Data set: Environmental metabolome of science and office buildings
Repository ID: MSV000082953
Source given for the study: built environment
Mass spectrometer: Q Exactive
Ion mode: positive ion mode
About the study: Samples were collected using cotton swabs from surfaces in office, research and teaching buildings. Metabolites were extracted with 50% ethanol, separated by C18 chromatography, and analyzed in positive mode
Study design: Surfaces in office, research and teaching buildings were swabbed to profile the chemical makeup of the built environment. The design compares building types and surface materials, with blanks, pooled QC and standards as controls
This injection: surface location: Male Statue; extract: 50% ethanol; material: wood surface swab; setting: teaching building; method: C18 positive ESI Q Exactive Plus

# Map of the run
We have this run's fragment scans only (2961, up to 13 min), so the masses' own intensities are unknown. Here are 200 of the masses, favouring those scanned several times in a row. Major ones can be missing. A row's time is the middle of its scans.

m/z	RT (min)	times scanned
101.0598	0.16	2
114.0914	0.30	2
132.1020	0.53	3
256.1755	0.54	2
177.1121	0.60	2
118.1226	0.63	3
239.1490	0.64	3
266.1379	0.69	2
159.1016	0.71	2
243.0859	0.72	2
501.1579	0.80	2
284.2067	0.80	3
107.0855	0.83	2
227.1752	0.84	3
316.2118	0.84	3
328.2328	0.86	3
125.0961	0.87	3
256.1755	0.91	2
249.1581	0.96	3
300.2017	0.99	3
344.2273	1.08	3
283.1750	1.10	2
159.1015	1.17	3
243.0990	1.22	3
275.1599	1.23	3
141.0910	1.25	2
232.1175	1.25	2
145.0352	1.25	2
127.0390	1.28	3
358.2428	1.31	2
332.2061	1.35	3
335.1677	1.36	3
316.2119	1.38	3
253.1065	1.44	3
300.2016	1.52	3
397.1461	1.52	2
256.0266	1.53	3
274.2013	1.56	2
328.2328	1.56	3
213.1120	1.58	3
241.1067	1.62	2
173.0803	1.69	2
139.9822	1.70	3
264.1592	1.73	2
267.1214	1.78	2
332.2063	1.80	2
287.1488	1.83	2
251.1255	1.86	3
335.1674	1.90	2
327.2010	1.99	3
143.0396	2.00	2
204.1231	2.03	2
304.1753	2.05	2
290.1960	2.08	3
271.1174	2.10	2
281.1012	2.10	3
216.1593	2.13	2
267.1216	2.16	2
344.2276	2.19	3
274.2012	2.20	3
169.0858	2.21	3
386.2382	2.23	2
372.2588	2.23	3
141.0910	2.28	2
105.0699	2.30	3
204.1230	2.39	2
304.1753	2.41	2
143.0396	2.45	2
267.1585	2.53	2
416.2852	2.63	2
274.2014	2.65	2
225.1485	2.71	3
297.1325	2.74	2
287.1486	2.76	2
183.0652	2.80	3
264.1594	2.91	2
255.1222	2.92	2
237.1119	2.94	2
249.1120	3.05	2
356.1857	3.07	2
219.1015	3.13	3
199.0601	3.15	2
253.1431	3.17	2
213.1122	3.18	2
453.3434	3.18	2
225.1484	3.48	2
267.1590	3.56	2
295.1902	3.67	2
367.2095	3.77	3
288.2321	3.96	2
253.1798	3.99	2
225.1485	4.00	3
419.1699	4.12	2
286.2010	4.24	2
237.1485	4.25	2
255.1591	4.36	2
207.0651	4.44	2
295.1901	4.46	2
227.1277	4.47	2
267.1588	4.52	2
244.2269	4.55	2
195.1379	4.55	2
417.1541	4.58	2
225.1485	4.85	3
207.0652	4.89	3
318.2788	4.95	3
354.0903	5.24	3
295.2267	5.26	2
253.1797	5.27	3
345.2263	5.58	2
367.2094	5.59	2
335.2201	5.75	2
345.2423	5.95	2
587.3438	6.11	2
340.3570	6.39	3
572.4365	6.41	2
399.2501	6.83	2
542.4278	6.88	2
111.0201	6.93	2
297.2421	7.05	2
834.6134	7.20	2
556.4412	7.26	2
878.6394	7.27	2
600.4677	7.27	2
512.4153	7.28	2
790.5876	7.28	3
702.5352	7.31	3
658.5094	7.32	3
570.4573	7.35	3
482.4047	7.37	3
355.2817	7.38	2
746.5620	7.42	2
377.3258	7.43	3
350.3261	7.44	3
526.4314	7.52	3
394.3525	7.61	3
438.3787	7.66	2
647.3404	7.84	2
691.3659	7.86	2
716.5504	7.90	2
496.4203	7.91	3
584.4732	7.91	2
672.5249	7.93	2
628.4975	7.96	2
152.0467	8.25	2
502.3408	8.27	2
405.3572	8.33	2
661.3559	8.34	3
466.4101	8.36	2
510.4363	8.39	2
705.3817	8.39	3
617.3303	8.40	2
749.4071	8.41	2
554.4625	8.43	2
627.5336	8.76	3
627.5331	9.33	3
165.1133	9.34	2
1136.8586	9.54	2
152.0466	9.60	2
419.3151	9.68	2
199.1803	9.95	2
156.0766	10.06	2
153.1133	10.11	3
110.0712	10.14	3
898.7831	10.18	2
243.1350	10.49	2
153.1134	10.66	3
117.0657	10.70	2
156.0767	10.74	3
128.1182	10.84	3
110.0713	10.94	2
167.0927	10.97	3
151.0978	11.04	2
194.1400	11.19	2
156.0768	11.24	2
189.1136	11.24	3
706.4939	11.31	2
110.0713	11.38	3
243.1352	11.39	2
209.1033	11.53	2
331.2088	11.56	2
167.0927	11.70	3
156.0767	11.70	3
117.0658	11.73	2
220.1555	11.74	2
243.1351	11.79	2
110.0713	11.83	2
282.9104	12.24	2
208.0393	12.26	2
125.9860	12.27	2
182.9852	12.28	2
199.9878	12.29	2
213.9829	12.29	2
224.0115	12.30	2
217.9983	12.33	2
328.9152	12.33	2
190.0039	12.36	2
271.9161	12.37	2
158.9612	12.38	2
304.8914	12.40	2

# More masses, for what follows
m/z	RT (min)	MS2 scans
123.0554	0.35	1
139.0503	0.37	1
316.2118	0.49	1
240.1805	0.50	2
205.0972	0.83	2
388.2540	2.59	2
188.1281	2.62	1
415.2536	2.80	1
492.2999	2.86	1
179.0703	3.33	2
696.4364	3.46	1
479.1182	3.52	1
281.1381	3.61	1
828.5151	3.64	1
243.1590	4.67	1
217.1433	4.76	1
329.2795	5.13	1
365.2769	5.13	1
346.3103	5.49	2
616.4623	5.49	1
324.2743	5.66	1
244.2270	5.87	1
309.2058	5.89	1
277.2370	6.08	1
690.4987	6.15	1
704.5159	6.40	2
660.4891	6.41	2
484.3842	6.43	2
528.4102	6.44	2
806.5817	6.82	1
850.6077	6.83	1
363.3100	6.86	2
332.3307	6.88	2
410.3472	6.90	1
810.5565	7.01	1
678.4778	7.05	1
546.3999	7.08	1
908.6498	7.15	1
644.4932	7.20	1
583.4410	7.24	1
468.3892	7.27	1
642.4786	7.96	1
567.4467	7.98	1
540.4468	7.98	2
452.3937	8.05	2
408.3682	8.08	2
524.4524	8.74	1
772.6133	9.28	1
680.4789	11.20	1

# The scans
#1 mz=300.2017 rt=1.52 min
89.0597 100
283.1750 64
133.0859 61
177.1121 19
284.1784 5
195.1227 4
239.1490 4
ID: Hexaethylene glycol, OCCOCCOCCOCCOCCOCCO; C12H26O7, [M+NH4]+. No standard was run.
Fragment ions: 283.1750: C12H27O7+ (NH3 lost); 133.0859: C6H13O3+ (piece *CCOCCOCCO); 89.0597: C4H9O2+ (piece *CCOCCO)
Possible structures for C12H26O7 [M+NH4]+ (probability): 0.95 Hexaethylene glycol, OCCOCCOCCOCCOCCOCCO; 0.05 something else

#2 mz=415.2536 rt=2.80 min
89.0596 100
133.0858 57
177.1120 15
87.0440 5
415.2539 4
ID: Formula C18H38O10, ion [M+H]+. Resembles Nonaethylene glycol (OCCOCCOCCOCCOCCOCCOCCOCCOCCO) but not peak for peak; possibly an isomer.
Fragment ions: 415.2539: precursor; 177.1120: C8H17O4+; 133.0858: C6H13O3+; 89.0596: C4H9O2+; 87.0440: C4H7O2+

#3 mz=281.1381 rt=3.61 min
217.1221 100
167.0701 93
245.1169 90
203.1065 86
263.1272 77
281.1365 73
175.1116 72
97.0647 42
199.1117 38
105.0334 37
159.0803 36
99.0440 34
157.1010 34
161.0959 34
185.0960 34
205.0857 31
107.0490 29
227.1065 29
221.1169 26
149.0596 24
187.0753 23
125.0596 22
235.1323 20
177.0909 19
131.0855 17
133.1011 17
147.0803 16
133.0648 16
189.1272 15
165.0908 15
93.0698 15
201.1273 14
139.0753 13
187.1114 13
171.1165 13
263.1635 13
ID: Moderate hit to Artemisitene, C=C1C(=O)OC2OC3(C)CCC4C(C)CCC1C24OO3; C15H20O5 as [M+H]+. The formula is firmer than the structure.
Fragment ions: 281.1365: precursor; 263.1272: C15H19O4+ (H2O lost); 245.1169: C15H17O3+ (2 H2O lost); 235.1323: C14H19O3+ (CH2O2 lost); 227.1065: C15H15O2+ (3 H2O lost); 217.1221: C14H17O2+ (CH2O2 + H2O lost); 205.0857: C12H13O3+ (C3H8O2 lost); 203.1065: C13H15O2+ (C2H6O3 lost); 199.1117: C14H15O+; 189.1272: C13H17O+ (C2H4O4 lost); 187.0753: C12H11O2+; 185.0960: C13H13O+; 177.0909: C11H13O2+; 175.1116: C12H15O+; 171.1165: C13H15+; 161.0959: C11H13O+; 159.0803: C11H11O+; 157.1010: C12H13+; 147.0803: C10H11O+; 131.0855: C10H11+; 93.0698: C7H9+

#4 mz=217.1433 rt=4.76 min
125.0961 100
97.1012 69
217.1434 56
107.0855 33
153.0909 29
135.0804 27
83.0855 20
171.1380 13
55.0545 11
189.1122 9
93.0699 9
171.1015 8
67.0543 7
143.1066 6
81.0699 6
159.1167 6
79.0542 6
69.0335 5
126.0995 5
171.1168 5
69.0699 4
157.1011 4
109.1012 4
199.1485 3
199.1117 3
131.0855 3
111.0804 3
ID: Tentatively azelaic acid monoethyl ester, CCOC(=O)CCCCCCCC(=O)O (C11H20O4, [M+H]+).
Fragment ions: 217.1434: precursor; 189.1122: C9H17O4+ (C2H4 lost); 171.1380: C10H19O2+ (CH2O2 lost); 171.1015: C9H15O3+ (C2H6O lost); 153.0909: C9H13O2+; 143.1066: C8H15O2+ (C3H6O2 lost); 135.0804: C9H11O+; 125.0961: C8H13O+ (C3H8O3 lost); 107.0855: C8H11+; 97.1012: C7H13+; 93.0699: C7H9+; 83.0855: C6H11+; 81.0699: C6H9+; 79.0542: C6H7+; 69.0699: C5H9+; 69.0335: C4H5O+; 67.0543: C5H7+; 55.0545: C4H7+
Possible structures for C11H20O4 [M+H]+ (probability): 0.54 azelaic acid monoethyl ester, CCOC(=O)CCCCCCCC(=O)O; 0.03 Undecanedioic acid, O=C(O)CCCCCCCCCC(=O)O; 0.43 something else

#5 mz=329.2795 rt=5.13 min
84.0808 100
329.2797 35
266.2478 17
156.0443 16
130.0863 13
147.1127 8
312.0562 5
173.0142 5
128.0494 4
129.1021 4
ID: Neutral formula C18H36N2O3 ([M+H]+); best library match Lauroyl Lysine, SMILES CCCCCCCCCCCC(=O)NCCCCC(N)C(=O)O. The isomer Lys-C12:0 fits about as well.
Fragment ions: 329.2797: precursor; 266.2478: C17H32NO+ (CH5NO2 lost); 147.1127: C6H15N2O2+; 130.0863: C6H12NO2+; 129.1021: C6H13N2O+; 84.0808: C5H10N+

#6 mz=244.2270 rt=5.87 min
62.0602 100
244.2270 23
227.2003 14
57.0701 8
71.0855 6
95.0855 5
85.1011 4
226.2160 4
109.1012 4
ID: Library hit: N-lauroylethanolamine; C14H29NO2; [M+H]+; CCCCCCCCCCCC(=O)NCCO. Lipid shorthand: NAE 12:0. Branching and double-bond position are not determined by this spectrum.
Fragment ions: 244.2270: precursor; 227.2003: C14H27O2+ (NH3 lost); 226.2160: C14H28NO+ (H2O lost); 109.1012: C8H13+; 95.0855: C7H11+; 71.0855: C5H11+; 62.0602: C2H8NO+; 57.0701: C4H9+

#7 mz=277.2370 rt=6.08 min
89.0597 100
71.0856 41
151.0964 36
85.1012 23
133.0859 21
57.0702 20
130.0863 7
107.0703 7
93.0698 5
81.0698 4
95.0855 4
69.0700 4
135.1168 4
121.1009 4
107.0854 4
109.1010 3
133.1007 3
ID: Tentatively 2-[2-(2-nonoxyethoxy)ethoxy]ethanol, CCCCCCCCCOCCOCCOCCO (C15H32O4, [M+H]+). Likely class: Organooxygen compounds.
Fragment ions: 151.0964: C6H15O4+; 107.0703: C4H11O3+; 95.0855: C7H11+; 93.0698: C7H9+; 85.1012: C6H13+; 81.0698: C6H9+; 71.0856: C5H11+; 69.0700: C5H9+; 57.0702: C4H9+
Possible structures for C15H32O4 [M+H]+ (probability): 0.62 2-[2-(2-nonoxyethoxy)ethoxy]ethanol, CCCCCCCCCOCCOCCOCCO; 0.38 something else

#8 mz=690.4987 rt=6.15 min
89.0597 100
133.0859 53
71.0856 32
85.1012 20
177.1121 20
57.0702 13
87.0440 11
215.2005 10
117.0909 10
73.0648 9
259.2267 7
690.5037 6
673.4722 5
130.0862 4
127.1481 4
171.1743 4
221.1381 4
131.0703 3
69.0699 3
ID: Tentatively CCCCCCCCCOCCOCCOCCOCCOCCOCCOCCOCCOCCOCCOCCOCCO (C33H68O13, [M+NH4]+).
Fragment ions: 690.5037: precursor; 673.4722: C33H69O13+ (NH3 lost); 259.2267: C15H31O3+; 215.2005: C13H27O2+; 177.1121: C8H17O4+; 171.1743: C11H23O+; 133.0859: C6H13O3+; 127.1481: C9H19+; 117.0909: C6H13O2+; 89.0597: C4H9O2+; 87.0440: C4H7O2+; 85.1012: C6H13+; 73.0648: C4H9O+; 71.0856: C5H11+; 57.0702: C4H9+
Possible structures for C33H68O13 [M+NH4]+ (probability): 0.53 CCCCCCCCCOCCOCCOCCOCCOCCOCCOCCOCCOCCOCCOCCOCCO; 0.47 something else

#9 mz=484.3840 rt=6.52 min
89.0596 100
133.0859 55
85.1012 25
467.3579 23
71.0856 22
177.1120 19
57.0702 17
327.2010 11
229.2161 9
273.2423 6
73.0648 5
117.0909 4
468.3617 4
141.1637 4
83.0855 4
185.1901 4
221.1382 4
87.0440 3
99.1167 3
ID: [M+NH4]+ of C24H50O8; a weak lead is CCCCCCCCCCOCCOCCOCCOCCOCCOCCOCCO or something close to it. Likely class: Organooxygen compounds.
Fragment ions: 467.3579: C24H51O8+ (NH3 lost); 327.2010: C14H31O8+; 229.2161: C14H29O2+; 177.1120: C8H17O4+; 133.0859: C6H13O3+; 117.0909: C6H13O2+; 89.0596: C4H9O2+; 85.1012: C6H13+; 73.0648: C4H9O+; 71.0856: C5H11+; 57.0702: C4H9+

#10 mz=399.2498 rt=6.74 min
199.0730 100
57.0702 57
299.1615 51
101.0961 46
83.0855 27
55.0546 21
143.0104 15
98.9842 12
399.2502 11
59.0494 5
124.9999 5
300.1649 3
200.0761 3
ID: [M+H]+ of C18H39O7P, probably Tri(butoxyethyl)phosphate, CCCCOCCOP(=O)(OCCOCCCC)OCCOCCCC.
Fragment ions: 399.2502: precursor; 299.1615: C12H28O6P+ (piece *OP(=O)(OCCOCCCC)OCCOCCCC); 199.0730: C6H16O5P+; 143.0104: C2H8O5P+; 124.9999: C2H6O4P+; 101.0961: C6H13O+ (piece *CCOCCCC); 98.9842: H4O4P+; 83.0855: C6H11+; 59.0494: C3H7O+; 57.0702: C4H9+ (piece *CCCC); 55.0546: C4H7+
Possible structures for C18H39O7P [M+H]+ (probability): 0.80 Tri(butoxyethyl)phosphate, CCCCOCCOP(=O)(OCCOCCCC)OCCOCCCC; 0.20 something else

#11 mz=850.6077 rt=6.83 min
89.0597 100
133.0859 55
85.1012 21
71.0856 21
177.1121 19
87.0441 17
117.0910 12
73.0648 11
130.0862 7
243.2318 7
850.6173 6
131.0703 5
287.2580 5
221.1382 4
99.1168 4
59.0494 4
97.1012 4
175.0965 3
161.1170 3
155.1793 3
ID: [M+NH4]+ of C41H84O16; a weak lead is CCCCCCCCCCCOCCOCCOCCOCCOCCOCCOCCOCCOCCOCCOCCOCCOCCOCCOCCO or something close to it.
Fragment ions: 850.6173: precursor; 287.2580: C17H35O3+; 243.2318: C15H31O2+; 177.1121: C8H17O4+; 133.0859: C6H13O3+; 131.0703: C6H11O3+; 117.0910: C6H13O2+; 89.0597: C4H9O2+; 87.0441: C4H7O2+; 85.1012: C6H13+; 73.0648: C4H9O+; 71.0856: C5H11+
Possible structures for C41H84O16 [M+NH4]+ (probability): 0.40 CCCCCCCCCCCOCCOCCOCCOCCOCCOCCOCCOCCOCCOCCOCCOCCOCCOCCOCCO; 0.60 something else

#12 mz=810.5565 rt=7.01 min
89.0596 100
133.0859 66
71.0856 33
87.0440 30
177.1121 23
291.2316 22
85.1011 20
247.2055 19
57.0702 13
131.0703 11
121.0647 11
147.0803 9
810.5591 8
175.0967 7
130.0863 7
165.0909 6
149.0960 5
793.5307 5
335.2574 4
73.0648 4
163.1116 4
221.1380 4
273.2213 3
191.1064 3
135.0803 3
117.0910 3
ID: [M+NH4]+ of C41H76O14; a weak lead is CCCCCCCCCc1ccc(OCCOCCOCCOCCOCCOCCOCCOCCOCCOCCOCCOCCOCCO)cc1 or something close to it.
Fragment ions: 810.5591: precursor; 793.5307: C41H77O14+ (NH3 lost); 335.2574: C21H35O3+; 291.2316: C19H31O2+; 247.2055: C17H27O+; 177.1121: C8H17O4+; 175.0967: C8H15O4+; 165.0909: C10H13O2+; 149.0960: C10H13O+; 147.0803: C10H11O+; 133.0859: C6H13O3+; 131.0703: C6H11O3+; 121.0647: C8H9O+; 89.0596: C4H9O2+; 87.0440: C4H7O2+; 85.1011: C6H13+; 73.0648: C4H9O+; 71.0856: C5H11+; 57.0702: C4H9+
Possible structures for C41H76O14 [M+NH4]+ (probability): 0.23 CCCCCCCCCc1ccc(OCCOCCOCCOCCOCCOCCOCCOCCOCCOCCOCCOCCOCCO)cc1; 0.05 CCCCCCC(C)(C)c1ccc(OCCOCCOCCOCCOCCOCCOCCOCCOCCOCCOCCOCCOCCO)cc1; 0.05 CCC(C)CCC(CC)c1ccc(OCCOCCOCCOCCOCCOCCOCCOCCOCCOCCOCCOCCOCCO)cc1; 0.03 CCCCCC(C)(CC)c1ccc(OCCOCCOCCOCCOCCOCCOCCOCCOCCOCCOCCOCCOCCO)cc1; 0.64 something else

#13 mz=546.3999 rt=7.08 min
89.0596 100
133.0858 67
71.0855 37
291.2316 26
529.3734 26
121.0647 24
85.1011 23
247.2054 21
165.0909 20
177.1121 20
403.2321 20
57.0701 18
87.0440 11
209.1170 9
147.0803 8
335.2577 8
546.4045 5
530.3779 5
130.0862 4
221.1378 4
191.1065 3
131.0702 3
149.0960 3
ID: [M+NH4]+ of C29H52O8; a weak lead is CCCCCCCCCc1ccc(OCCOCCOCCOCCOCCOCCOCCO)cc1 or something close to it.
Fragment ions: 546.4045: precursor; 529.3734: C29H53O8+ (NH3 lost); 403.2321: C20H35O8+; 291.2316: C19H31O2+; 247.2054: C17H27O+; 209.1170: C12H17O3+; 165.0909: C10H13O2+; 147.0803: C10H11O+; 121.0647: C8H9O+; 87.0440: C4H7O2+; 85.1011: C6H13+; 71.0855: C5H11+; 57.0701: C4H9+
Possible structures for C29H52O8 [M+NH4]+ (probability): 0.22 CCCCCCCCCc1ccc(OCCOCCOCCOCCOCCOCCOCCO)cc1; 0.18 CCCCCCC(C)(C)c1ccc(OCCOCCOCCOCCOCCOCCOCCO)cc1; 0.60 something else

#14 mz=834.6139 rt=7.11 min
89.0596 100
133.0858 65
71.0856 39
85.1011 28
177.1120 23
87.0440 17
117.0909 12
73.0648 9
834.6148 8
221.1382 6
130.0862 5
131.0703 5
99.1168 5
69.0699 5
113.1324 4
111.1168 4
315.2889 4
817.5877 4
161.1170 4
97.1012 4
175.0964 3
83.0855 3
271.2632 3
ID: [M+NH4]+ of C41H84O15; a weak lead is CCCCCCCCCCCCCOCCOCCOCCOCCOCCOCCOCCOCCOCCOCCOCCOCCOCCOCCO or something close to it.
Fragment ions: 834.6148: precursor; 221.1382: C10H21O5+; 177.1120: C8H17O4+; 133.0858: C6H13O3+; 131.0703: C6H11O3+; 117.0909: C6H13O2+; 113.1324: C8H17+; 111.1168: C8H15+; 99.1168: C7H15+; 89.0596: C4H9O2+; 87.0440: C4H7O2+; 85.1011: C6H13+; 73.0648: C4H9O+; 71.0856: C5H11+; 69.0699: C5H9+
Possible structures for C41H84O15 [M+NH4]+ (probability): 0.37 CCCCCCCCCCCCCOCCOCCOCCOCCOCCOCCOCCOCCOCCOCCOCCOCCOCCOCCO; 0.05 CC(C)CCCCCCCCCCOCCOCCOCCOCCOCCOCCOCCOCCOCCOCCOCCOCCOCCOCCO; 0.58 something else

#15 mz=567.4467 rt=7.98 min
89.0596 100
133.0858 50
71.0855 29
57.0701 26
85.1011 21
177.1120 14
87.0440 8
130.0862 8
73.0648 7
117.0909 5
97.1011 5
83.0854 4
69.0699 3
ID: [M+H]+ of C30H62O9; a weak lead is CCCCCCCCCCCCCCOCCOCCOCCOCCOCCOCCOCCOCCO or something close to it. Likely class: Organooxygen compounds.
Fragment ions: 177.1120: C8H17O4+; 133.0858: C6H13O3+; 117.0909: C6H13O2+; 97.1011: C7H13+; 89.0596: C4H9O2+; 87.0440: C4H7O2+; 85.1011: C6H13+; 83.0854: C6H11+; 73.0648: C4H9O+; 71.0855: C5H11+; 57.0701: C4H9+

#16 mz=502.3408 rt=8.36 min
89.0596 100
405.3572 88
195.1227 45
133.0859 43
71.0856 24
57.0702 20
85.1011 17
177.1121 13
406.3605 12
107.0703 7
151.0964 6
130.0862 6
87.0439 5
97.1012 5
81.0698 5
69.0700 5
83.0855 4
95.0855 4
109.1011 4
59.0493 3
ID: [M+NH4]+ of C23H48O8S; a weak lead is CCCCCCCCCCCCCCCOCCOCCOCCOCCOS(=O)(=O)O or something close to it.
Fragment ions: 405.3572: C23H49O5+ (H3NO3S lost); 195.1227: C8H19O5+; 177.1121: C8H17O4+; 151.0964: C6H15O4+; 133.0859: C6H13O3+; 109.1011: C8H13+; 107.0703: C4H11O3+; 97.1012: C7H13+; 95.0855: C7H11+; 89.0596: C4H9O2+; 87.0439: C4H7O2+; 85.1011: C6H13+; 83.0855: C6H11+; 81.0698: C6H9+; 71.0856: C5H11+; 69.0700: C5H9+; 57.0702: C4H9+

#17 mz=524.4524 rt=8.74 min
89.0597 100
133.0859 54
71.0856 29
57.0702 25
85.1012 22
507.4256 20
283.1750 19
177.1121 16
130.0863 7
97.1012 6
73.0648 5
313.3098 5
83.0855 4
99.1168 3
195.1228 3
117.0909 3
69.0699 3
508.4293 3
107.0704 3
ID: [M+NH4]+ of C28H58O7; a weak lead is CCCCCCCCCCCCCCCCOCCOCCOCCOCCOCCOCCO or something close to it. Likely class: Organooxygen compounds.
Fragment ions: 507.4256: C28H59O7+ (NH3 lost); 283.1750: C12H27O7+; 97.1012: C7H13+; 85.1012: C6H13+; 83.0855: C6H11+; 73.0648: C4H9O+; 71.0856: C5H11+; 57.0702: C4H9+

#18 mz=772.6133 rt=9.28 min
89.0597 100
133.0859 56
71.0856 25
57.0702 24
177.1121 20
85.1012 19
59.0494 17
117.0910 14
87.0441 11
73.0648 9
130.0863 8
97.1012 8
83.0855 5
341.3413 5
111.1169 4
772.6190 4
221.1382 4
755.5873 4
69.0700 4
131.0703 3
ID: [M+NH4]+ of C40H82O12; a weak lead is CCCCCCCCCCCCCCCCCCOCCOCCOCCOCCOCCOCCOCCOCCOCCOCCOCCO or something close to it.
Fragment ions: 772.6190: precursor; 341.3413: C22H45O2+; 177.1121: C8H17O4+; 133.0859: C6H13O3+; 117.0910: C6H13O2+; 111.1169: C8H15+; 97.1012: C7H13+; 89.0597: C4H9O2+; 87.0441: C4H7O2+; 85.1012: C6H13+; 83.0855: C6H11+; 73.0648: C4H9O+; 71.0856: C5H11+; 59.0494: C3H7O+; 57.0702: C4H9+

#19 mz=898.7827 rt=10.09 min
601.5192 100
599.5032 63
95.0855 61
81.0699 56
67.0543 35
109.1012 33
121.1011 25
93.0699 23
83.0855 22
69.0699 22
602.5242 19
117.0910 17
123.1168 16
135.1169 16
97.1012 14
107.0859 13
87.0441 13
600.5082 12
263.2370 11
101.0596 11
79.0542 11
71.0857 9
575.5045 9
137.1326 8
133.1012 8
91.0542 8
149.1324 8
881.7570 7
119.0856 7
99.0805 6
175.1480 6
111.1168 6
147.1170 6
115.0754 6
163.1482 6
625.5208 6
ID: Lipid: TG 54:5 (C57H100O6, [M+NH4]+).
Fragment ions: 881.7570: C57H101O6+ (NH3 lost); 625.5208: C41H69O4+; 601.5192: C39H69O4+; 599.5032: C39H67O4+; 575.5045: C37H67O4+; 263.2370: C18H31O+; 175.1480: C13H19+; 163.1482: C12H19+; 149.1324: C11H17+; 147.1170: C11H15+; 137.1326: C10H17+; 135.1169: C10H15+; 133.1012: C10H13+; 123.1168: C9H15+; 121.1011: C9H13+; 119.0856: C9H11+; 117.0910: C6H13O2+; 115.0754: C6H11O2+; 111.1168: C8H15+; 109.1012: C8H13+; 107.0859: C8H11+; 101.0596: C5H9O2+; 99.0805: C6H11O+; 97.1012: C7H13+; 95.0855: C7H11+; 93.0699: C7H9+; 91.0542: C7H7+; 87.0441: C4H7O2+; 83.0855: C6H11+; 81.0699: C6H9+; 79.0542: C6H7+; 71.0857: C5H11+; 69.0699: C5H9+; 67.0543: C5H7+

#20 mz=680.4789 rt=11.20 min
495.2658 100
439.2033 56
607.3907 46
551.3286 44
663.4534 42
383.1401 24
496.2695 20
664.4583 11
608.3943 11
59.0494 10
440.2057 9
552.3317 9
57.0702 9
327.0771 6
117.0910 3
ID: [M+NH4]+ of C42H63O4P, probably Tris(2,4-di-tert-butylphenyl)phosphate, CC(C)(C)c1ccc(OP(=O)(Oc2ccc(C(C)(C)C)cc2C(C)(C)C)Oc2ccc(C(C)(C)C)cc2C(C)(C)C)c(C(C)(C)C)c1.
Fragment ions: 663.4534: C42H64O4P+ (NH3 lost); 607.3907: C38H56O4P+ (C4H11N lost); 551.3286: C34H48O4P+; 495.2658: C30H40O4P+; 439.2033: C26H32O4P+; 383.1401: C22H24O4P+; 327.0771: C18H16O4P+; 59.0494: C3H7O+; 57.0702: C4H9+ (piece *C(C)(C)C)
Possible structures for C42H63O4P [M+NH4]+ (probability): 0.86 Tris(2,4-di-tert-butylphenyl)phosphate, CC(C)(C)c1ccc(OP(=O)(Oc2ccc(C(C)(C)C)cc2C(C)(C)C)Oc2ccc(C(C)(C)C)cc2C(C)(C)C)c(C(C)(C)C)c1; 0.14 something else

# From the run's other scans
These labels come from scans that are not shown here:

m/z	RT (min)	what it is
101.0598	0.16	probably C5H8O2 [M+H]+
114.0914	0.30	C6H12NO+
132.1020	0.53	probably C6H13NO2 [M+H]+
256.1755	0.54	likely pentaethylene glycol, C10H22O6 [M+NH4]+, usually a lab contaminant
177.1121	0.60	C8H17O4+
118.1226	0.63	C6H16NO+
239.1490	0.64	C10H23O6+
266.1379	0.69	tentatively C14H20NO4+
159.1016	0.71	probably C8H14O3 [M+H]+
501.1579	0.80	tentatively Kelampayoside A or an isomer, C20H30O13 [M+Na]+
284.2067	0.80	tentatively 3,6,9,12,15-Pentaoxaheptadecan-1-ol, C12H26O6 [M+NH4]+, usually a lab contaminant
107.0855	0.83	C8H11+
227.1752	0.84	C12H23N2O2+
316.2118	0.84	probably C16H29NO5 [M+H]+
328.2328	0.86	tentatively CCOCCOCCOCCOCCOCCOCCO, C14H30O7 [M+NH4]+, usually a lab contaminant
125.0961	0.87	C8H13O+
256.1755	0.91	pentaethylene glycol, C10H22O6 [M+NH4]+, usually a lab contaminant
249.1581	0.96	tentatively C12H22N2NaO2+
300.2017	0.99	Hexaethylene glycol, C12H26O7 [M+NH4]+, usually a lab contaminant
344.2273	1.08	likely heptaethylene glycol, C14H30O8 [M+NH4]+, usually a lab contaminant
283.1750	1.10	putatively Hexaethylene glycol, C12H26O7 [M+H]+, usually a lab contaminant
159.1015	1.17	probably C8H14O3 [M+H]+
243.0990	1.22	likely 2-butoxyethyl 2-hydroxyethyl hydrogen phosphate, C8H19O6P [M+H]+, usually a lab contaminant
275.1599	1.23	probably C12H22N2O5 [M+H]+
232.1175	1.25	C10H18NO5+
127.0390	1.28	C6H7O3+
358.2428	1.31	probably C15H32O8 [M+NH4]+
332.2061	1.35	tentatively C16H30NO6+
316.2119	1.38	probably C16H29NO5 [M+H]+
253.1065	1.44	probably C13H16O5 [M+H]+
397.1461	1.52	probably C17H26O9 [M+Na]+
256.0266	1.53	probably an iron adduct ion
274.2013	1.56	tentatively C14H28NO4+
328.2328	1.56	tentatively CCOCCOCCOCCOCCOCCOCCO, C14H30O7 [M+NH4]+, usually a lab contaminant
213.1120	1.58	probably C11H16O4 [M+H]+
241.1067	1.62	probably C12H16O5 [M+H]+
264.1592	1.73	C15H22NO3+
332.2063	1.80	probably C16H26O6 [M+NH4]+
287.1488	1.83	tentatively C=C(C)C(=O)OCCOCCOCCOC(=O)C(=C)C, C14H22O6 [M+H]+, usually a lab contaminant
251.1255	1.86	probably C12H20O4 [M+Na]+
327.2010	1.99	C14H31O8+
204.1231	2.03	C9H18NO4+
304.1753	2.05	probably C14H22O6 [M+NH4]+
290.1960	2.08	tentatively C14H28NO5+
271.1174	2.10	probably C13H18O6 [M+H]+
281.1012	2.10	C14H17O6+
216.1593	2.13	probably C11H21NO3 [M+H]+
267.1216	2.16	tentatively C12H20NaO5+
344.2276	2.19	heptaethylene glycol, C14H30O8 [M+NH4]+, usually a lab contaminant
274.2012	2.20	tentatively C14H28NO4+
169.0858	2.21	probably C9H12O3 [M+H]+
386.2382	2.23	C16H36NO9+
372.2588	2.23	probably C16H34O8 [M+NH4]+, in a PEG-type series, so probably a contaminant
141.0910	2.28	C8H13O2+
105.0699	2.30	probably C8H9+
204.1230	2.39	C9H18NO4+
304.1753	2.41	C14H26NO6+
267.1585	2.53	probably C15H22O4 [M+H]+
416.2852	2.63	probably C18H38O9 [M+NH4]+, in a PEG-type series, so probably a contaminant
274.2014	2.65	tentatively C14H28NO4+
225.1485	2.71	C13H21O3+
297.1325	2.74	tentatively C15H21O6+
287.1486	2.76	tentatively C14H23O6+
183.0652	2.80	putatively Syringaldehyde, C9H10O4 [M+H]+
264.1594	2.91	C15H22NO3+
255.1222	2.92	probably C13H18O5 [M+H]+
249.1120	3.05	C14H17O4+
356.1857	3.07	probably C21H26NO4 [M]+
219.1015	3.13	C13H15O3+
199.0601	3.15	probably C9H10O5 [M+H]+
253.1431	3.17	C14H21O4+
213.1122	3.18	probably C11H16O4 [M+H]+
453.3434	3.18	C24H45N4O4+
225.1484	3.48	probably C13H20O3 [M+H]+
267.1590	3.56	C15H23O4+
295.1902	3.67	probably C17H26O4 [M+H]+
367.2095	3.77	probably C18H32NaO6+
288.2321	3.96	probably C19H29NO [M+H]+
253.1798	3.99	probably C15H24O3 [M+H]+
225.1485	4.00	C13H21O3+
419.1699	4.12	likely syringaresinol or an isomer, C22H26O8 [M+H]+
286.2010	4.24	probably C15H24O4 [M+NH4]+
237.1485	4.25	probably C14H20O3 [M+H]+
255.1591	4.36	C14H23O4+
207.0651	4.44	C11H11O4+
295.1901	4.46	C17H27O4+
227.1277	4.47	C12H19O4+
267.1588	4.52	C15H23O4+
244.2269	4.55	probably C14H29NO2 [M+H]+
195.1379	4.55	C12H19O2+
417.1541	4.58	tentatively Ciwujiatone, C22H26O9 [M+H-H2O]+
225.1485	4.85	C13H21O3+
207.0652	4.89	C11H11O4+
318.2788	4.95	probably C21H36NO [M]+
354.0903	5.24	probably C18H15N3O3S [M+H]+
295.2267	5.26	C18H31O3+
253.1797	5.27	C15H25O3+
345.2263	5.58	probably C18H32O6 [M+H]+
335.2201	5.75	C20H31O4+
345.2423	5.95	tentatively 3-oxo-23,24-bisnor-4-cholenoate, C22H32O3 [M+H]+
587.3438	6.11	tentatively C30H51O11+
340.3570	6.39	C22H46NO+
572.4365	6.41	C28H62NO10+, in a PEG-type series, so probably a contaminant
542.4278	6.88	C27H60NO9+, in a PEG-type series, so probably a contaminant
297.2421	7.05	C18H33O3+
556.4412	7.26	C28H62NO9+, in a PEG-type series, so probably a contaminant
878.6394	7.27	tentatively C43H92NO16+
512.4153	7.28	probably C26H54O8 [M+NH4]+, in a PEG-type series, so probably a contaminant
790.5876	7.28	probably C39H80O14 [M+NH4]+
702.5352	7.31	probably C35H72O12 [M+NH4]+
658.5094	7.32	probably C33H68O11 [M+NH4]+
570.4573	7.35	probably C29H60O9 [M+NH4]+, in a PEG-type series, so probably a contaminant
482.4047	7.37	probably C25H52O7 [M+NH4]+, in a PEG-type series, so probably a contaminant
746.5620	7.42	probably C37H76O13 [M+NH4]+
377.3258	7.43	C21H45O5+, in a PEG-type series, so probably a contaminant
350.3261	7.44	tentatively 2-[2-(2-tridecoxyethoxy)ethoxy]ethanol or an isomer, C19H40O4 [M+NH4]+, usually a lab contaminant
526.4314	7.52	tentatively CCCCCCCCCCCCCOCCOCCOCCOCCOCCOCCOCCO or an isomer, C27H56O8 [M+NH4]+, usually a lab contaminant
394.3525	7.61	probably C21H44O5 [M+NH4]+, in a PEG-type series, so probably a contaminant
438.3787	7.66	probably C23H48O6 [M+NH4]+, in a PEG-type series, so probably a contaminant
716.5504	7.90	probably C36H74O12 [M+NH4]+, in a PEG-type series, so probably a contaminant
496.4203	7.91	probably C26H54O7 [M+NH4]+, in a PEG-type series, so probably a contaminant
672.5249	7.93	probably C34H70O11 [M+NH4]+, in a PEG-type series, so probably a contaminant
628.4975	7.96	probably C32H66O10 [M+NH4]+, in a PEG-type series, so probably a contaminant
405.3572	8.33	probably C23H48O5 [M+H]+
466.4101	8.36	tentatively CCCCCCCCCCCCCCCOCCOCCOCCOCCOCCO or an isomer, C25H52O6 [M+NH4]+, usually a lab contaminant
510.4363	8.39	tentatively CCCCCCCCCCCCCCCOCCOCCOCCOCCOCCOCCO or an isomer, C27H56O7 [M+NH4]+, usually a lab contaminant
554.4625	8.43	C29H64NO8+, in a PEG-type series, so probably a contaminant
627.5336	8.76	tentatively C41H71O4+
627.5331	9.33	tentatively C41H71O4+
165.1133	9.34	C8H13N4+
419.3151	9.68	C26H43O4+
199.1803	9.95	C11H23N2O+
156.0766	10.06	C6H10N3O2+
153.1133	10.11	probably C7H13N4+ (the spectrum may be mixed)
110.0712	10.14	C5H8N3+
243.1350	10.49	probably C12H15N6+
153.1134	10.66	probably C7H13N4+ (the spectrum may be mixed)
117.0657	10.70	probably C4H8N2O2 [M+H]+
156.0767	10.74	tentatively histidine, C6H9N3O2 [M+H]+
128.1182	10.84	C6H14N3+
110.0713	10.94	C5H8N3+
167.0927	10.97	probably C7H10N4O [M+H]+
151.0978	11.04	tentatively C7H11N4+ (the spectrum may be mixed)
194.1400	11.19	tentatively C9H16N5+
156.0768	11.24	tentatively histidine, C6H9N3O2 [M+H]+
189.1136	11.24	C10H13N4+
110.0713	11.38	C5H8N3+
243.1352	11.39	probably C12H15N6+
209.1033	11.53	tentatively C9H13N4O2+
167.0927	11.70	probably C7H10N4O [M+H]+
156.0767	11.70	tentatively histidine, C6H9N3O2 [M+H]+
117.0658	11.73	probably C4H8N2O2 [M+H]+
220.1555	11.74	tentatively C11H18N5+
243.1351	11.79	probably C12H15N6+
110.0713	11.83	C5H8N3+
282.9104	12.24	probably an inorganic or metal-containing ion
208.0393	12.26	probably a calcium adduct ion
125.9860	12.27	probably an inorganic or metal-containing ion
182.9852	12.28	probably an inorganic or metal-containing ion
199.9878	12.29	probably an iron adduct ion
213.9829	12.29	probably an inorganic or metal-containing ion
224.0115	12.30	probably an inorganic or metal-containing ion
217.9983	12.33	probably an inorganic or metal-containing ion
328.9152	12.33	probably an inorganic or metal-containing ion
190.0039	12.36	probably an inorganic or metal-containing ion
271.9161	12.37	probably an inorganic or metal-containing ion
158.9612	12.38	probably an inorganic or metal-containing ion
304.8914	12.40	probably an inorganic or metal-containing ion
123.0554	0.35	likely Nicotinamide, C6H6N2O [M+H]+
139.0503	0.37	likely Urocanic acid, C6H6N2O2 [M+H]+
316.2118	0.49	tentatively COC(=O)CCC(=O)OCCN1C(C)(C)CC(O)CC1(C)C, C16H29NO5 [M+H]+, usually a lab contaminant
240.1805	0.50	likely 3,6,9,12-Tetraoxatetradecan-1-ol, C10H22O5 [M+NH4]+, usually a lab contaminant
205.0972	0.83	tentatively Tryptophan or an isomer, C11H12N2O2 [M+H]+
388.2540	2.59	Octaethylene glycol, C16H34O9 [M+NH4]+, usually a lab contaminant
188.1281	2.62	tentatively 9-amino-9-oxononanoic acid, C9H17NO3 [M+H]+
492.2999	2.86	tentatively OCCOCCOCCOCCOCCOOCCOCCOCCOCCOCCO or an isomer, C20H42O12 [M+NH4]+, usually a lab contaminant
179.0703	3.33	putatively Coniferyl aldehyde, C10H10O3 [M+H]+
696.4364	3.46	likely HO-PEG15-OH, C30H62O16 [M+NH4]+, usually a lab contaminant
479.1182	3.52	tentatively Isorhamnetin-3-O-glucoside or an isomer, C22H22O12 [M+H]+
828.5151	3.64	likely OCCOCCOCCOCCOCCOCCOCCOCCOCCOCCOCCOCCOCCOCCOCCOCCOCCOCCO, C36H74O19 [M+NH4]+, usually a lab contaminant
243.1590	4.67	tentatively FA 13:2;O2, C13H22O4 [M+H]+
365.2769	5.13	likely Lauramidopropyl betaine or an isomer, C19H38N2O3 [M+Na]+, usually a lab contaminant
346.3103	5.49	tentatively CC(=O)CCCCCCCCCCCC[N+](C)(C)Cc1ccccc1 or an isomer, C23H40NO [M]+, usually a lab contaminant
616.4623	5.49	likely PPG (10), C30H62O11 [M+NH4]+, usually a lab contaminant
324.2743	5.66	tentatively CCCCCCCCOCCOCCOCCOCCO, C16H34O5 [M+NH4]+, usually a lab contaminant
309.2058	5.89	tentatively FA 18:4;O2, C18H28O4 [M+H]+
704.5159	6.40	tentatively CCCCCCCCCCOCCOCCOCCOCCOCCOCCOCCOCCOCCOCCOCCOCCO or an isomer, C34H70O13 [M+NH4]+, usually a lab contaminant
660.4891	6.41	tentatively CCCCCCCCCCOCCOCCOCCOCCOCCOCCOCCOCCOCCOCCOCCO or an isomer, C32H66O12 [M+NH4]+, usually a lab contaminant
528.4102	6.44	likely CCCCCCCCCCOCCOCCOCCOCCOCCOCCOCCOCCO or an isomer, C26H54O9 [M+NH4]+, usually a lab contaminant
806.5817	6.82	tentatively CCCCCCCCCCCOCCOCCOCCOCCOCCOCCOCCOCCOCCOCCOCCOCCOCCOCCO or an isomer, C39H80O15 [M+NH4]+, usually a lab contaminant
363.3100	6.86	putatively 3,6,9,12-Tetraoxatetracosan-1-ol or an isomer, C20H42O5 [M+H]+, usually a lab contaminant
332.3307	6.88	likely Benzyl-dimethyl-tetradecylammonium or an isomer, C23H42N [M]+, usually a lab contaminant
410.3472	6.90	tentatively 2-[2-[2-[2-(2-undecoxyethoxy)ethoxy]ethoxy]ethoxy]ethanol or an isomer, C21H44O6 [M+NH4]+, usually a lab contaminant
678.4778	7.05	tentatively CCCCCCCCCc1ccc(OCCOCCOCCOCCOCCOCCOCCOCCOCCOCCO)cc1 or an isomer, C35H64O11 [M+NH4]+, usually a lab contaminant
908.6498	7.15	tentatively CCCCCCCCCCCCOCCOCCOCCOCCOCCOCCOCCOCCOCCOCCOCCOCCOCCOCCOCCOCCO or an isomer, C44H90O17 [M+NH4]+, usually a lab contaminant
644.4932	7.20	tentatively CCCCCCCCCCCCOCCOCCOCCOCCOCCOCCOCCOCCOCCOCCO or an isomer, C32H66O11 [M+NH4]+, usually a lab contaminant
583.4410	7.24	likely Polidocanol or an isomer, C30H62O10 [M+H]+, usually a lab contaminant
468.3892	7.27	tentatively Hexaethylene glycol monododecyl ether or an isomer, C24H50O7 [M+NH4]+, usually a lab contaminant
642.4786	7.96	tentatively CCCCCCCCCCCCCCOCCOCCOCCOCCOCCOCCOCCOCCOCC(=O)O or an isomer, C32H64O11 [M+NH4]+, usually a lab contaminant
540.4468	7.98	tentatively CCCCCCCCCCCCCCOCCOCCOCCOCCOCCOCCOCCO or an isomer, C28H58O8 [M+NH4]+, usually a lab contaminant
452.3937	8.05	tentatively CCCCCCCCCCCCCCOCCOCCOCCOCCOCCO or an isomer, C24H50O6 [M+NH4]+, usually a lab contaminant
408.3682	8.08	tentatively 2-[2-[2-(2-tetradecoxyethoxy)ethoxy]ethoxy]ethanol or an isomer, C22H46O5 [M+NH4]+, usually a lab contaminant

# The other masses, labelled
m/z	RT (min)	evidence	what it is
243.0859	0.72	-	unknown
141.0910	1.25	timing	probably [M+H-H2O]+ of the molecule that gives 159.1015 (C8H14O3)
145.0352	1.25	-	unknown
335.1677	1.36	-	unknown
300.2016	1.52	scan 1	Hexaethylene glycol, C12H26O7 [M+NH4]+, usually a lab contaminant
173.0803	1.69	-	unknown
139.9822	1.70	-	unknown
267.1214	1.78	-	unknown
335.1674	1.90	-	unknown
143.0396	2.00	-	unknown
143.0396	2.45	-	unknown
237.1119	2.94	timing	probably [M+H-H2O]+ of the molecule that gives 255.1222 (C13H18O5)
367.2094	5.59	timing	probably [M+Na]+ of the molecule that gives 345.2263 (C18H32O6)
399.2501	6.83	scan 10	likely Tri(butoxyethyl)phosphate, C18H39O7P [M+H]+, usually a lab contaminant
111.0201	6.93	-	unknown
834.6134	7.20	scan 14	tentatively CCCCCCCCCCCCCOCCOCCOCCOCCOCCOCCOCCOCCOCCOCCOCCOCCOCCOCCO or an isomer, C41H84O15 [M+NH4]+, usually a lab contaminant
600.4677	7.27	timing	probably [M+NH4]+ of the molecule that gives 583.4410 (likely Polidocanol or an isomer), usually a lab contaminant
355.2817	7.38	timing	probably [M+Na]+ of the molecule that gives 350.3261 (tentatively 2-[2-(2-tridecoxyethoxy)ethoxy]ethanol or an isomer), usually a lab contaminant
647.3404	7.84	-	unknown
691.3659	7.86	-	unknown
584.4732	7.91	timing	probably [M+NH4]+ of the molecule that gives 567.4467 (tentatively CCCCCCCCCCCCCCOCCOCCOCCOCCOCCOCCOCCOCCO or an isomer), usually a lab contaminant
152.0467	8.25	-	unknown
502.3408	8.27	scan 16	tentatively CCCCCCCCCCCCCCCOCCOCCOCCOCCOS(=O)(=O)O or an isomer, C23H48O8S [M+NH4]+, usually a lab contaminant
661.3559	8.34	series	likely an ethoxylated polymer, in a series with steps of C2H4O
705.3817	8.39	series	likely an ethoxylated polymer, in a series with steps of C2H4O
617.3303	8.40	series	likely an ethoxylated polymer, in a series with steps of C2H4O
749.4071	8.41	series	likely an ethoxylated polymer, in a series with steps of C2H4O
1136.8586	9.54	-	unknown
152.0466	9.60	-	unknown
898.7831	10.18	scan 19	TG 54:5, C57H100O6 [M+NH4]+
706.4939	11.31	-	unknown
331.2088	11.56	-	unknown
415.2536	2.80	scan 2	tentatively Nonaethylene glycol or an isomer, C18H38O10 [M+H]+, usually a lab contaminant
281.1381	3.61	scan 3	tentatively Artemisitene or an isomer, C15H20O5 [M+H]+
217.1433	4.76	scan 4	tentatively azelaic acid monoethyl ester, C11H20O4 [M+H]+
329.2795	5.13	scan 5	putatively Lauroyl Lysine or an isomer, C18H36N2O3 [M+H]+
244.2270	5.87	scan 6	putatively N-lauroylethanolamine or an isomer, C14H29NO2 [M+H]+
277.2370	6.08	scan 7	tentatively 2-[2-(2-nonoxyethoxy)ethoxy]ethanol, C15H32O4 [M+H]+, usually a lab contaminant
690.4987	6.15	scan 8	tentatively CCCCCCCCCOCCOCCOCCOCCOCCOCCOCCOCCOCCOCCOCCOCCO, C33H68O13 [M+NH4]+, usually a lab contaminant
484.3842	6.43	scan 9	tentatively CCCCCCCCCCOCCOCCOCCOCCOCCOCCOCCO or an isomer, C24H50O8 [M+NH4]+, usually a lab contaminant
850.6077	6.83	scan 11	tentatively CCCCCCCCCCCOCCOCCOCCOCCOCCOCCOCCOCCOCCOCCOCCOCCOCCOCCOCCO or an isomer, C41H84O16 [M+NH4]+, usually a lab contaminant
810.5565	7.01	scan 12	tentatively CCCCCCCCCc1ccc(OCCOCCOCCOCCOCCOCCOCCOCCOCCOCCOCCOCCOCCO)cc1 or an isomer, C41H76O14 [M+NH4]+, usually a lab contaminant
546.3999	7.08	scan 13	tentatively CCCCCCCCCc1ccc(OCCOCCOCCOCCOCCOCCOCCO)cc1 or an isomer, C29H52O8 [M+NH4]+, usually a lab contaminant
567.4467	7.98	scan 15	tentatively CCCCCCCCCCCCCCOCCOCCOCCOCCOCCOCCOCCOCCO or an isomer, C30H62O9 [M+H]+, usually a lab contaminant
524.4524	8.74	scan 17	tentatively CCCCCCCCCCCCCCCCOCCOCCOCCOCCOCCOCCO or an isomer, C28H58O7 [M+NH4]+, usually a lab contaminant
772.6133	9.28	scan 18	tentatively CCCCCCCCCCCCCCCCCCOCCOCCOCCOCCOCCOCCOCCOCCOCCOCCOCCO or an isomer, C40H82O12 [M+NH4]+, usually a lab contaminant
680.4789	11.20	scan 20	likely Tris(2,4-di-tert-butylphenyl)phosphate, C42H63O4P [M+NH4]+, usually a lab contaminant

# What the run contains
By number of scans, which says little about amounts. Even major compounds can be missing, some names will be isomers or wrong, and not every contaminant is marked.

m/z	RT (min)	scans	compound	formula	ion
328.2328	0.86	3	tentatively CCOCCOCCOCCOCCOCCOCCO, usually a lab contaminant	C14H30O7	[M+NH4]+
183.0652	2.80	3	putatively Syringaldehyde	C9H10O4	[M+H]+
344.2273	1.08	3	likely heptaethylene glycol, usually a lab contaminant	C14H30O8	[M+NH4]+
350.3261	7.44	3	tentatively 2-[2-(2-tridecoxyethoxy)ethoxy]ethanol or an isomer, usually a lab contaminant	C19H40O4	[M+NH4]+
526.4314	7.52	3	tentatively CCCCCCCCCCCCCOCCOCCOCCOCCOCCOCCOCCO or an isomer, usually a lab contaminant	C27H56O8	[M+NH4]+
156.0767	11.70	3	tentatively histidine	C6H9N3O2	[M+H]+
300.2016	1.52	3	Hexaethylene glycol, usually a lab contaminant	C12H26O7	[M+NH4]+
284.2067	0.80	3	tentatively 3,6,9,12,15-Pentaoxaheptadecan-1-ol, usually a lab contaminant	C12H26O6	[M+NH4]+
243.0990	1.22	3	likely 2-butoxyethyl 2-hydroxyethyl hydrogen phosphate, usually a lab contaminant	C8H19O6P	[M+H]+
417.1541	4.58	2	tentatively Ciwujiatone	C22H26O9	[M+H-H2O]+
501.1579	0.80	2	tentatively Kelampayoside A or an isomer	C20H30O13	[M+Na]+
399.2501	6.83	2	likely Tri(butoxyethyl)phosphate, usually a lab contaminant	C18H39O7P	[M+H]+
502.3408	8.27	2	tentatively CCCCCCCCCCCCCCCOCCOCCOCCOCCOS(=O)(=O)O or an isomer, usually a lab contaminant	C23H48O8S	[M+NH4]+
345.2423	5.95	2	tentatively 3-oxo-23,24-bisnor-4-cholenoate	C22H32O3	[M+H]+
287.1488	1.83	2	tentatively C=C(C)C(=O)OCCOCCOCCOC(=O)C(=C)C, usually a lab contaminant	C14H22O6	[M+H]+
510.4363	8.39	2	tentatively CCCCCCCCCCCCCCCOCCOCCOCCOCCOCCOCCO or an isomer, usually a lab contaminant	C27H56O7	[M+NH4]+
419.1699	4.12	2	likely syringaresinol or an isomer	C22H26O8	[M+H]+
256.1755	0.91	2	pentaethylene glycol, usually a lab contaminant	C10H22O6	[M+NH4]+
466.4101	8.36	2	tentatively CCCCCCCCCCCCCCCOCCOCCOCCOCCOCCO or an isomer, usually a lab contaminant	C25H52O6	[M+NH4]+
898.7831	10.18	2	TG 54:5	C57H100O6	[M+NH4]+
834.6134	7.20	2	tentatively CCCCCCCCCCCCCOCCOCCOCCOCCOCCOCCOCCOCCOCCOCCOCCOCCOCCOCCO or an isomer, usually a lab contaminant	C41H84O15	[M+NH4]+
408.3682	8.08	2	tentatively 2-[2-[2-(2-tetradecoxyethoxy)ethoxy]ethoxy]ethanol or an isomer, usually a lab contaminant	C22H46O5	[M+NH4]+
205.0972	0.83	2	tentatively Tryptophan or an isomer	C11H12N2O2	[M+H]+
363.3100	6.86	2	putatively 3,6,9,12-Tetraoxatetracosan-1-ol or an isomer, usually a lab contaminant	C20H42O5	[M+H]+
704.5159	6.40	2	tentatively CCCCCCCCCCOCCOCCOCCOCCOCCOCCOCCOCCOCCOCCOCCOCCO or an isomer, usually a lab contaminant	C34H70O13	[M+NH4]+
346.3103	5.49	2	tentatively CC(=O)CCCCCCCCCCCC[N+](C)(C)Cc1ccccc1 or an isomer, usually a lab contaminant	C23H40NO	[M]+
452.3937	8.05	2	tentatively CCCCCCCCCCCCCCOCCOCCOCCOCCOCCO or an isomer, usually a lab contaminant	C24H50O6	[M+NH4]+
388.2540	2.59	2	Octaethylene glycol, usually a lab contaminant	C16H34O9	[M+NH4]+
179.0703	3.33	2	putatively Coniferyl aldehyde	C10H10O3	[M+H]+
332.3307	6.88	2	likely Benzyl-dimethyl-tetradecylammonium or an isomer, usually a lab contaminant	C23H42N	[M]+
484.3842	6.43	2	tentatively CCCCCCCCCCOCCOCCOCCOCCOCCOCCOCCO or an isomer, usually a lab contaminant	C24H50O8	[M+NH4]+
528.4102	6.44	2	likely CCCCCCCCCCOCCOCCOCCOCCOCCOCCOCCOCCO or an isomer, usually a lab contaminant	C26H54O9	[M+NH4]+
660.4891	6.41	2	tentatively CCCCCCCCCCOCCOCCOCCOCCOCCOCCOCCOCCOCCOCCOCCO or an isomer, usually a lab contaminant	C32H66O12	[M+NH4]+
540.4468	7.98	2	tentatively CCCCCCCCCCCCCCOCCOCCOCCOCCOCCOCCOCCO or an isomer, usually a lab contaminant	C28H58O8	[M+NH4]+
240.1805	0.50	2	likely 3,6,9,12-Tetraoxatetradecan-1-ol, usually a lab contaminant	C10H22O5	[M+NH4]+
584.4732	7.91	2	tentatively CCCCCCCCCCCCCCOCCOCCOCCOCCOCCOCCOCCOCCO or an isomer, usually a lab contaminant	C30H62O9	probably [M+NH4]+
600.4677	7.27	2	likely Polidocanol or an isomer, usually a lab contaminant	C30H62O10	probably [M+NH4]+
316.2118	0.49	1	tentatively COC(=O)CCC(=O)OCCN1C(C)(C)CC(O)CC1(C)C, usually a lab contaminant	C16H29NO5	[M+H]+
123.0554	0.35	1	likely Nicotinamide	C6H6N2O	[M+H]+
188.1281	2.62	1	tentatively 9-amino-9-oxononanoic acid	C9H17NO3	[M+H]+
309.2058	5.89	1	tentatively FA 18:4;O2	C18H28O4	[M+H]+
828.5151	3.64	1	likely OCCOCCOCCOCCOCCOCCOCCOCCOCCOCCOCCOCCOCCOCCOCCOCCOCCOCCO, usually a lab contaminant	C36H74O19	[M+NH4]+
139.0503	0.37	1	likely Urocanic acid	C6H6N2O2	[M+H]+
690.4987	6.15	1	tentatively CCCCCCCCCOCCOCCOCCOCCOCCOCCOCCOCCOCCOCCOCCOCCO, usually a lab contaminant	C33H68O13	[M+NH4]+
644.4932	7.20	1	tentatively CCCCCCCCCCCCOCCOCCOCCOCCOCCOCCOCCOCCOCCOCCO or an isomer, usually a lab contaminant	C32H66O11	[M+NH4]+
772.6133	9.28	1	tentatively CCCCCCCCCCCCCCCCCCOCCOCCOCCOCCOCCOCCOCCOCCOCCOCCOCCO or an isomer, usually a lab contaminant	C40H82O12	[M+NH4]+
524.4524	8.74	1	tentatively CCCCCCCCCCCCCCCCOCCOCCOCCOCCOCCOCCO or an isomer, usually a lab contaminant	C28H58O7	[M+NH4]+
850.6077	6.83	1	tentatively CCCCCCCCCCCOCCOCCOCCOCCOCCOCCOCCOCCOCCOCCOCCOCCOCCOCCOCCO or an isomer, usually a lab contaminant	C41H84O16	[M+NH4]+
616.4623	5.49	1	likely PPG (10), usually a lab contaminant	C30H62O11	[M+NH4]+
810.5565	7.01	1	tentatively CCCCCCCCCc1ccc(OCCOCCOCCOCCOCCOCCOCCOCCOCCOCCOCCOCCOCCO)cc1 or an isomer, usually a lab contaminant	C41H76O14	[M+NH4]+
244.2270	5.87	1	putatively N-lauroylethanolamine or an isomer	C14H29NO2	[M+H]+
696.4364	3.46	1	likely HO-PEG15-OH, usually a lab contaminant	C30H62O16	[M+NH4]+
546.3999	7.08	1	tentatively CCCCCCCCCc1ccc(OCCOCCOCCOCCOCCOCCOCCO)cc1 or an isomer, usually a lab contaminant	C29H52O8	[M+NH4]+
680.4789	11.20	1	likely Tris(2,4-di-tert-butylphenyl)phosphate, usually a lab contaminant	C42H63O4P	[M+NH4]+
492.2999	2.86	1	tentatively OCCOCCOCCOCCOCCOOCCOCCOCCOCCOCCO or an isomer, usually a lab contaminant	C20H42O12	[M+NH4]+
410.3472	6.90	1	tentatively 2-[2-[2-[2-(2-undecoxyethoxy)ethoxy]ethoxy]ethoxy]ethanol or an isomer, usually a lab contaminant	C21H44O6	[M+NH4]+
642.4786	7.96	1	tentatively CCCCCCCCCCCCCCOCCOCCOCCOCCOCCOCCOCCOCCOCC(=O)O or an isomer, usually a lab contaminant	C32H64O11	[M+NH4]+
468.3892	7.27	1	tentatively Hexaethylene glycol monododecyl ether or an isomer, usually a lab contaminant	C24H50O7	[M+NH4]+
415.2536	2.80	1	tentatively Nonaethylene glycol or an isomer, usually a lab contaminant	C18H38O10	[M+H]+
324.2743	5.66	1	tentatively CCCCCCCCOCCOCCOCCOCCO, usually a lab contaminant	C16H34O5	[M+NH4]+
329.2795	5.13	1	putatively Lauroyl Lysine or an isomer	C18H36N2O3	[M+H]+
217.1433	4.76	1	tentatively azelaic acid monoethyl ester	C11H20O4	[M+H]+
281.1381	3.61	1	tentatively Artemisitene or an isomer	C15H20O5	[M+H]+
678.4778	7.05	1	tentatively CCCCCCCCCc1ccc(OCCOCCOCCOCCOCCOCCOCCOCCOCCOCCO)cc1 or an isomer, usually a lab contaminant	C35H64O11	[M+NH4]+
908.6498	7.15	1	tentatively CCCCCCCCCCCCOCCOCCOCCOCCOCCOCCOCCOCCOCCOCCOCCOCCOCCOCCOCCOCCO or an isomer, usually a lab contaminant	C44H90O17	[M+NH4]+
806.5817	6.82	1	tentatively CCCCCCCCCCCOCCOCCOCCOCCOCCOCCOCCOCCOCCOCCOCCOCCOCCOCCO or an isomer, usually a lab contaminant	C39H80O15	[M+NH4]+
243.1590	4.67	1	tentatively FA 13:2;O2	C13H22O4	[M+H]+
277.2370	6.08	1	tentatively 2-[2-(2-nonoxyethoxy)ethoxy]ethanol, usually a lab contaminant	C15H32O4	[M+H]+
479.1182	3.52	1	tentatively Isorhamnetin-3-O-glucoside or an isomer	C22H22O12	[M+H]+
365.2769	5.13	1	likely Lauramidopropyl betaine or an isomer, usually a lab contaminant	C19H38N2O3	[M+Na]+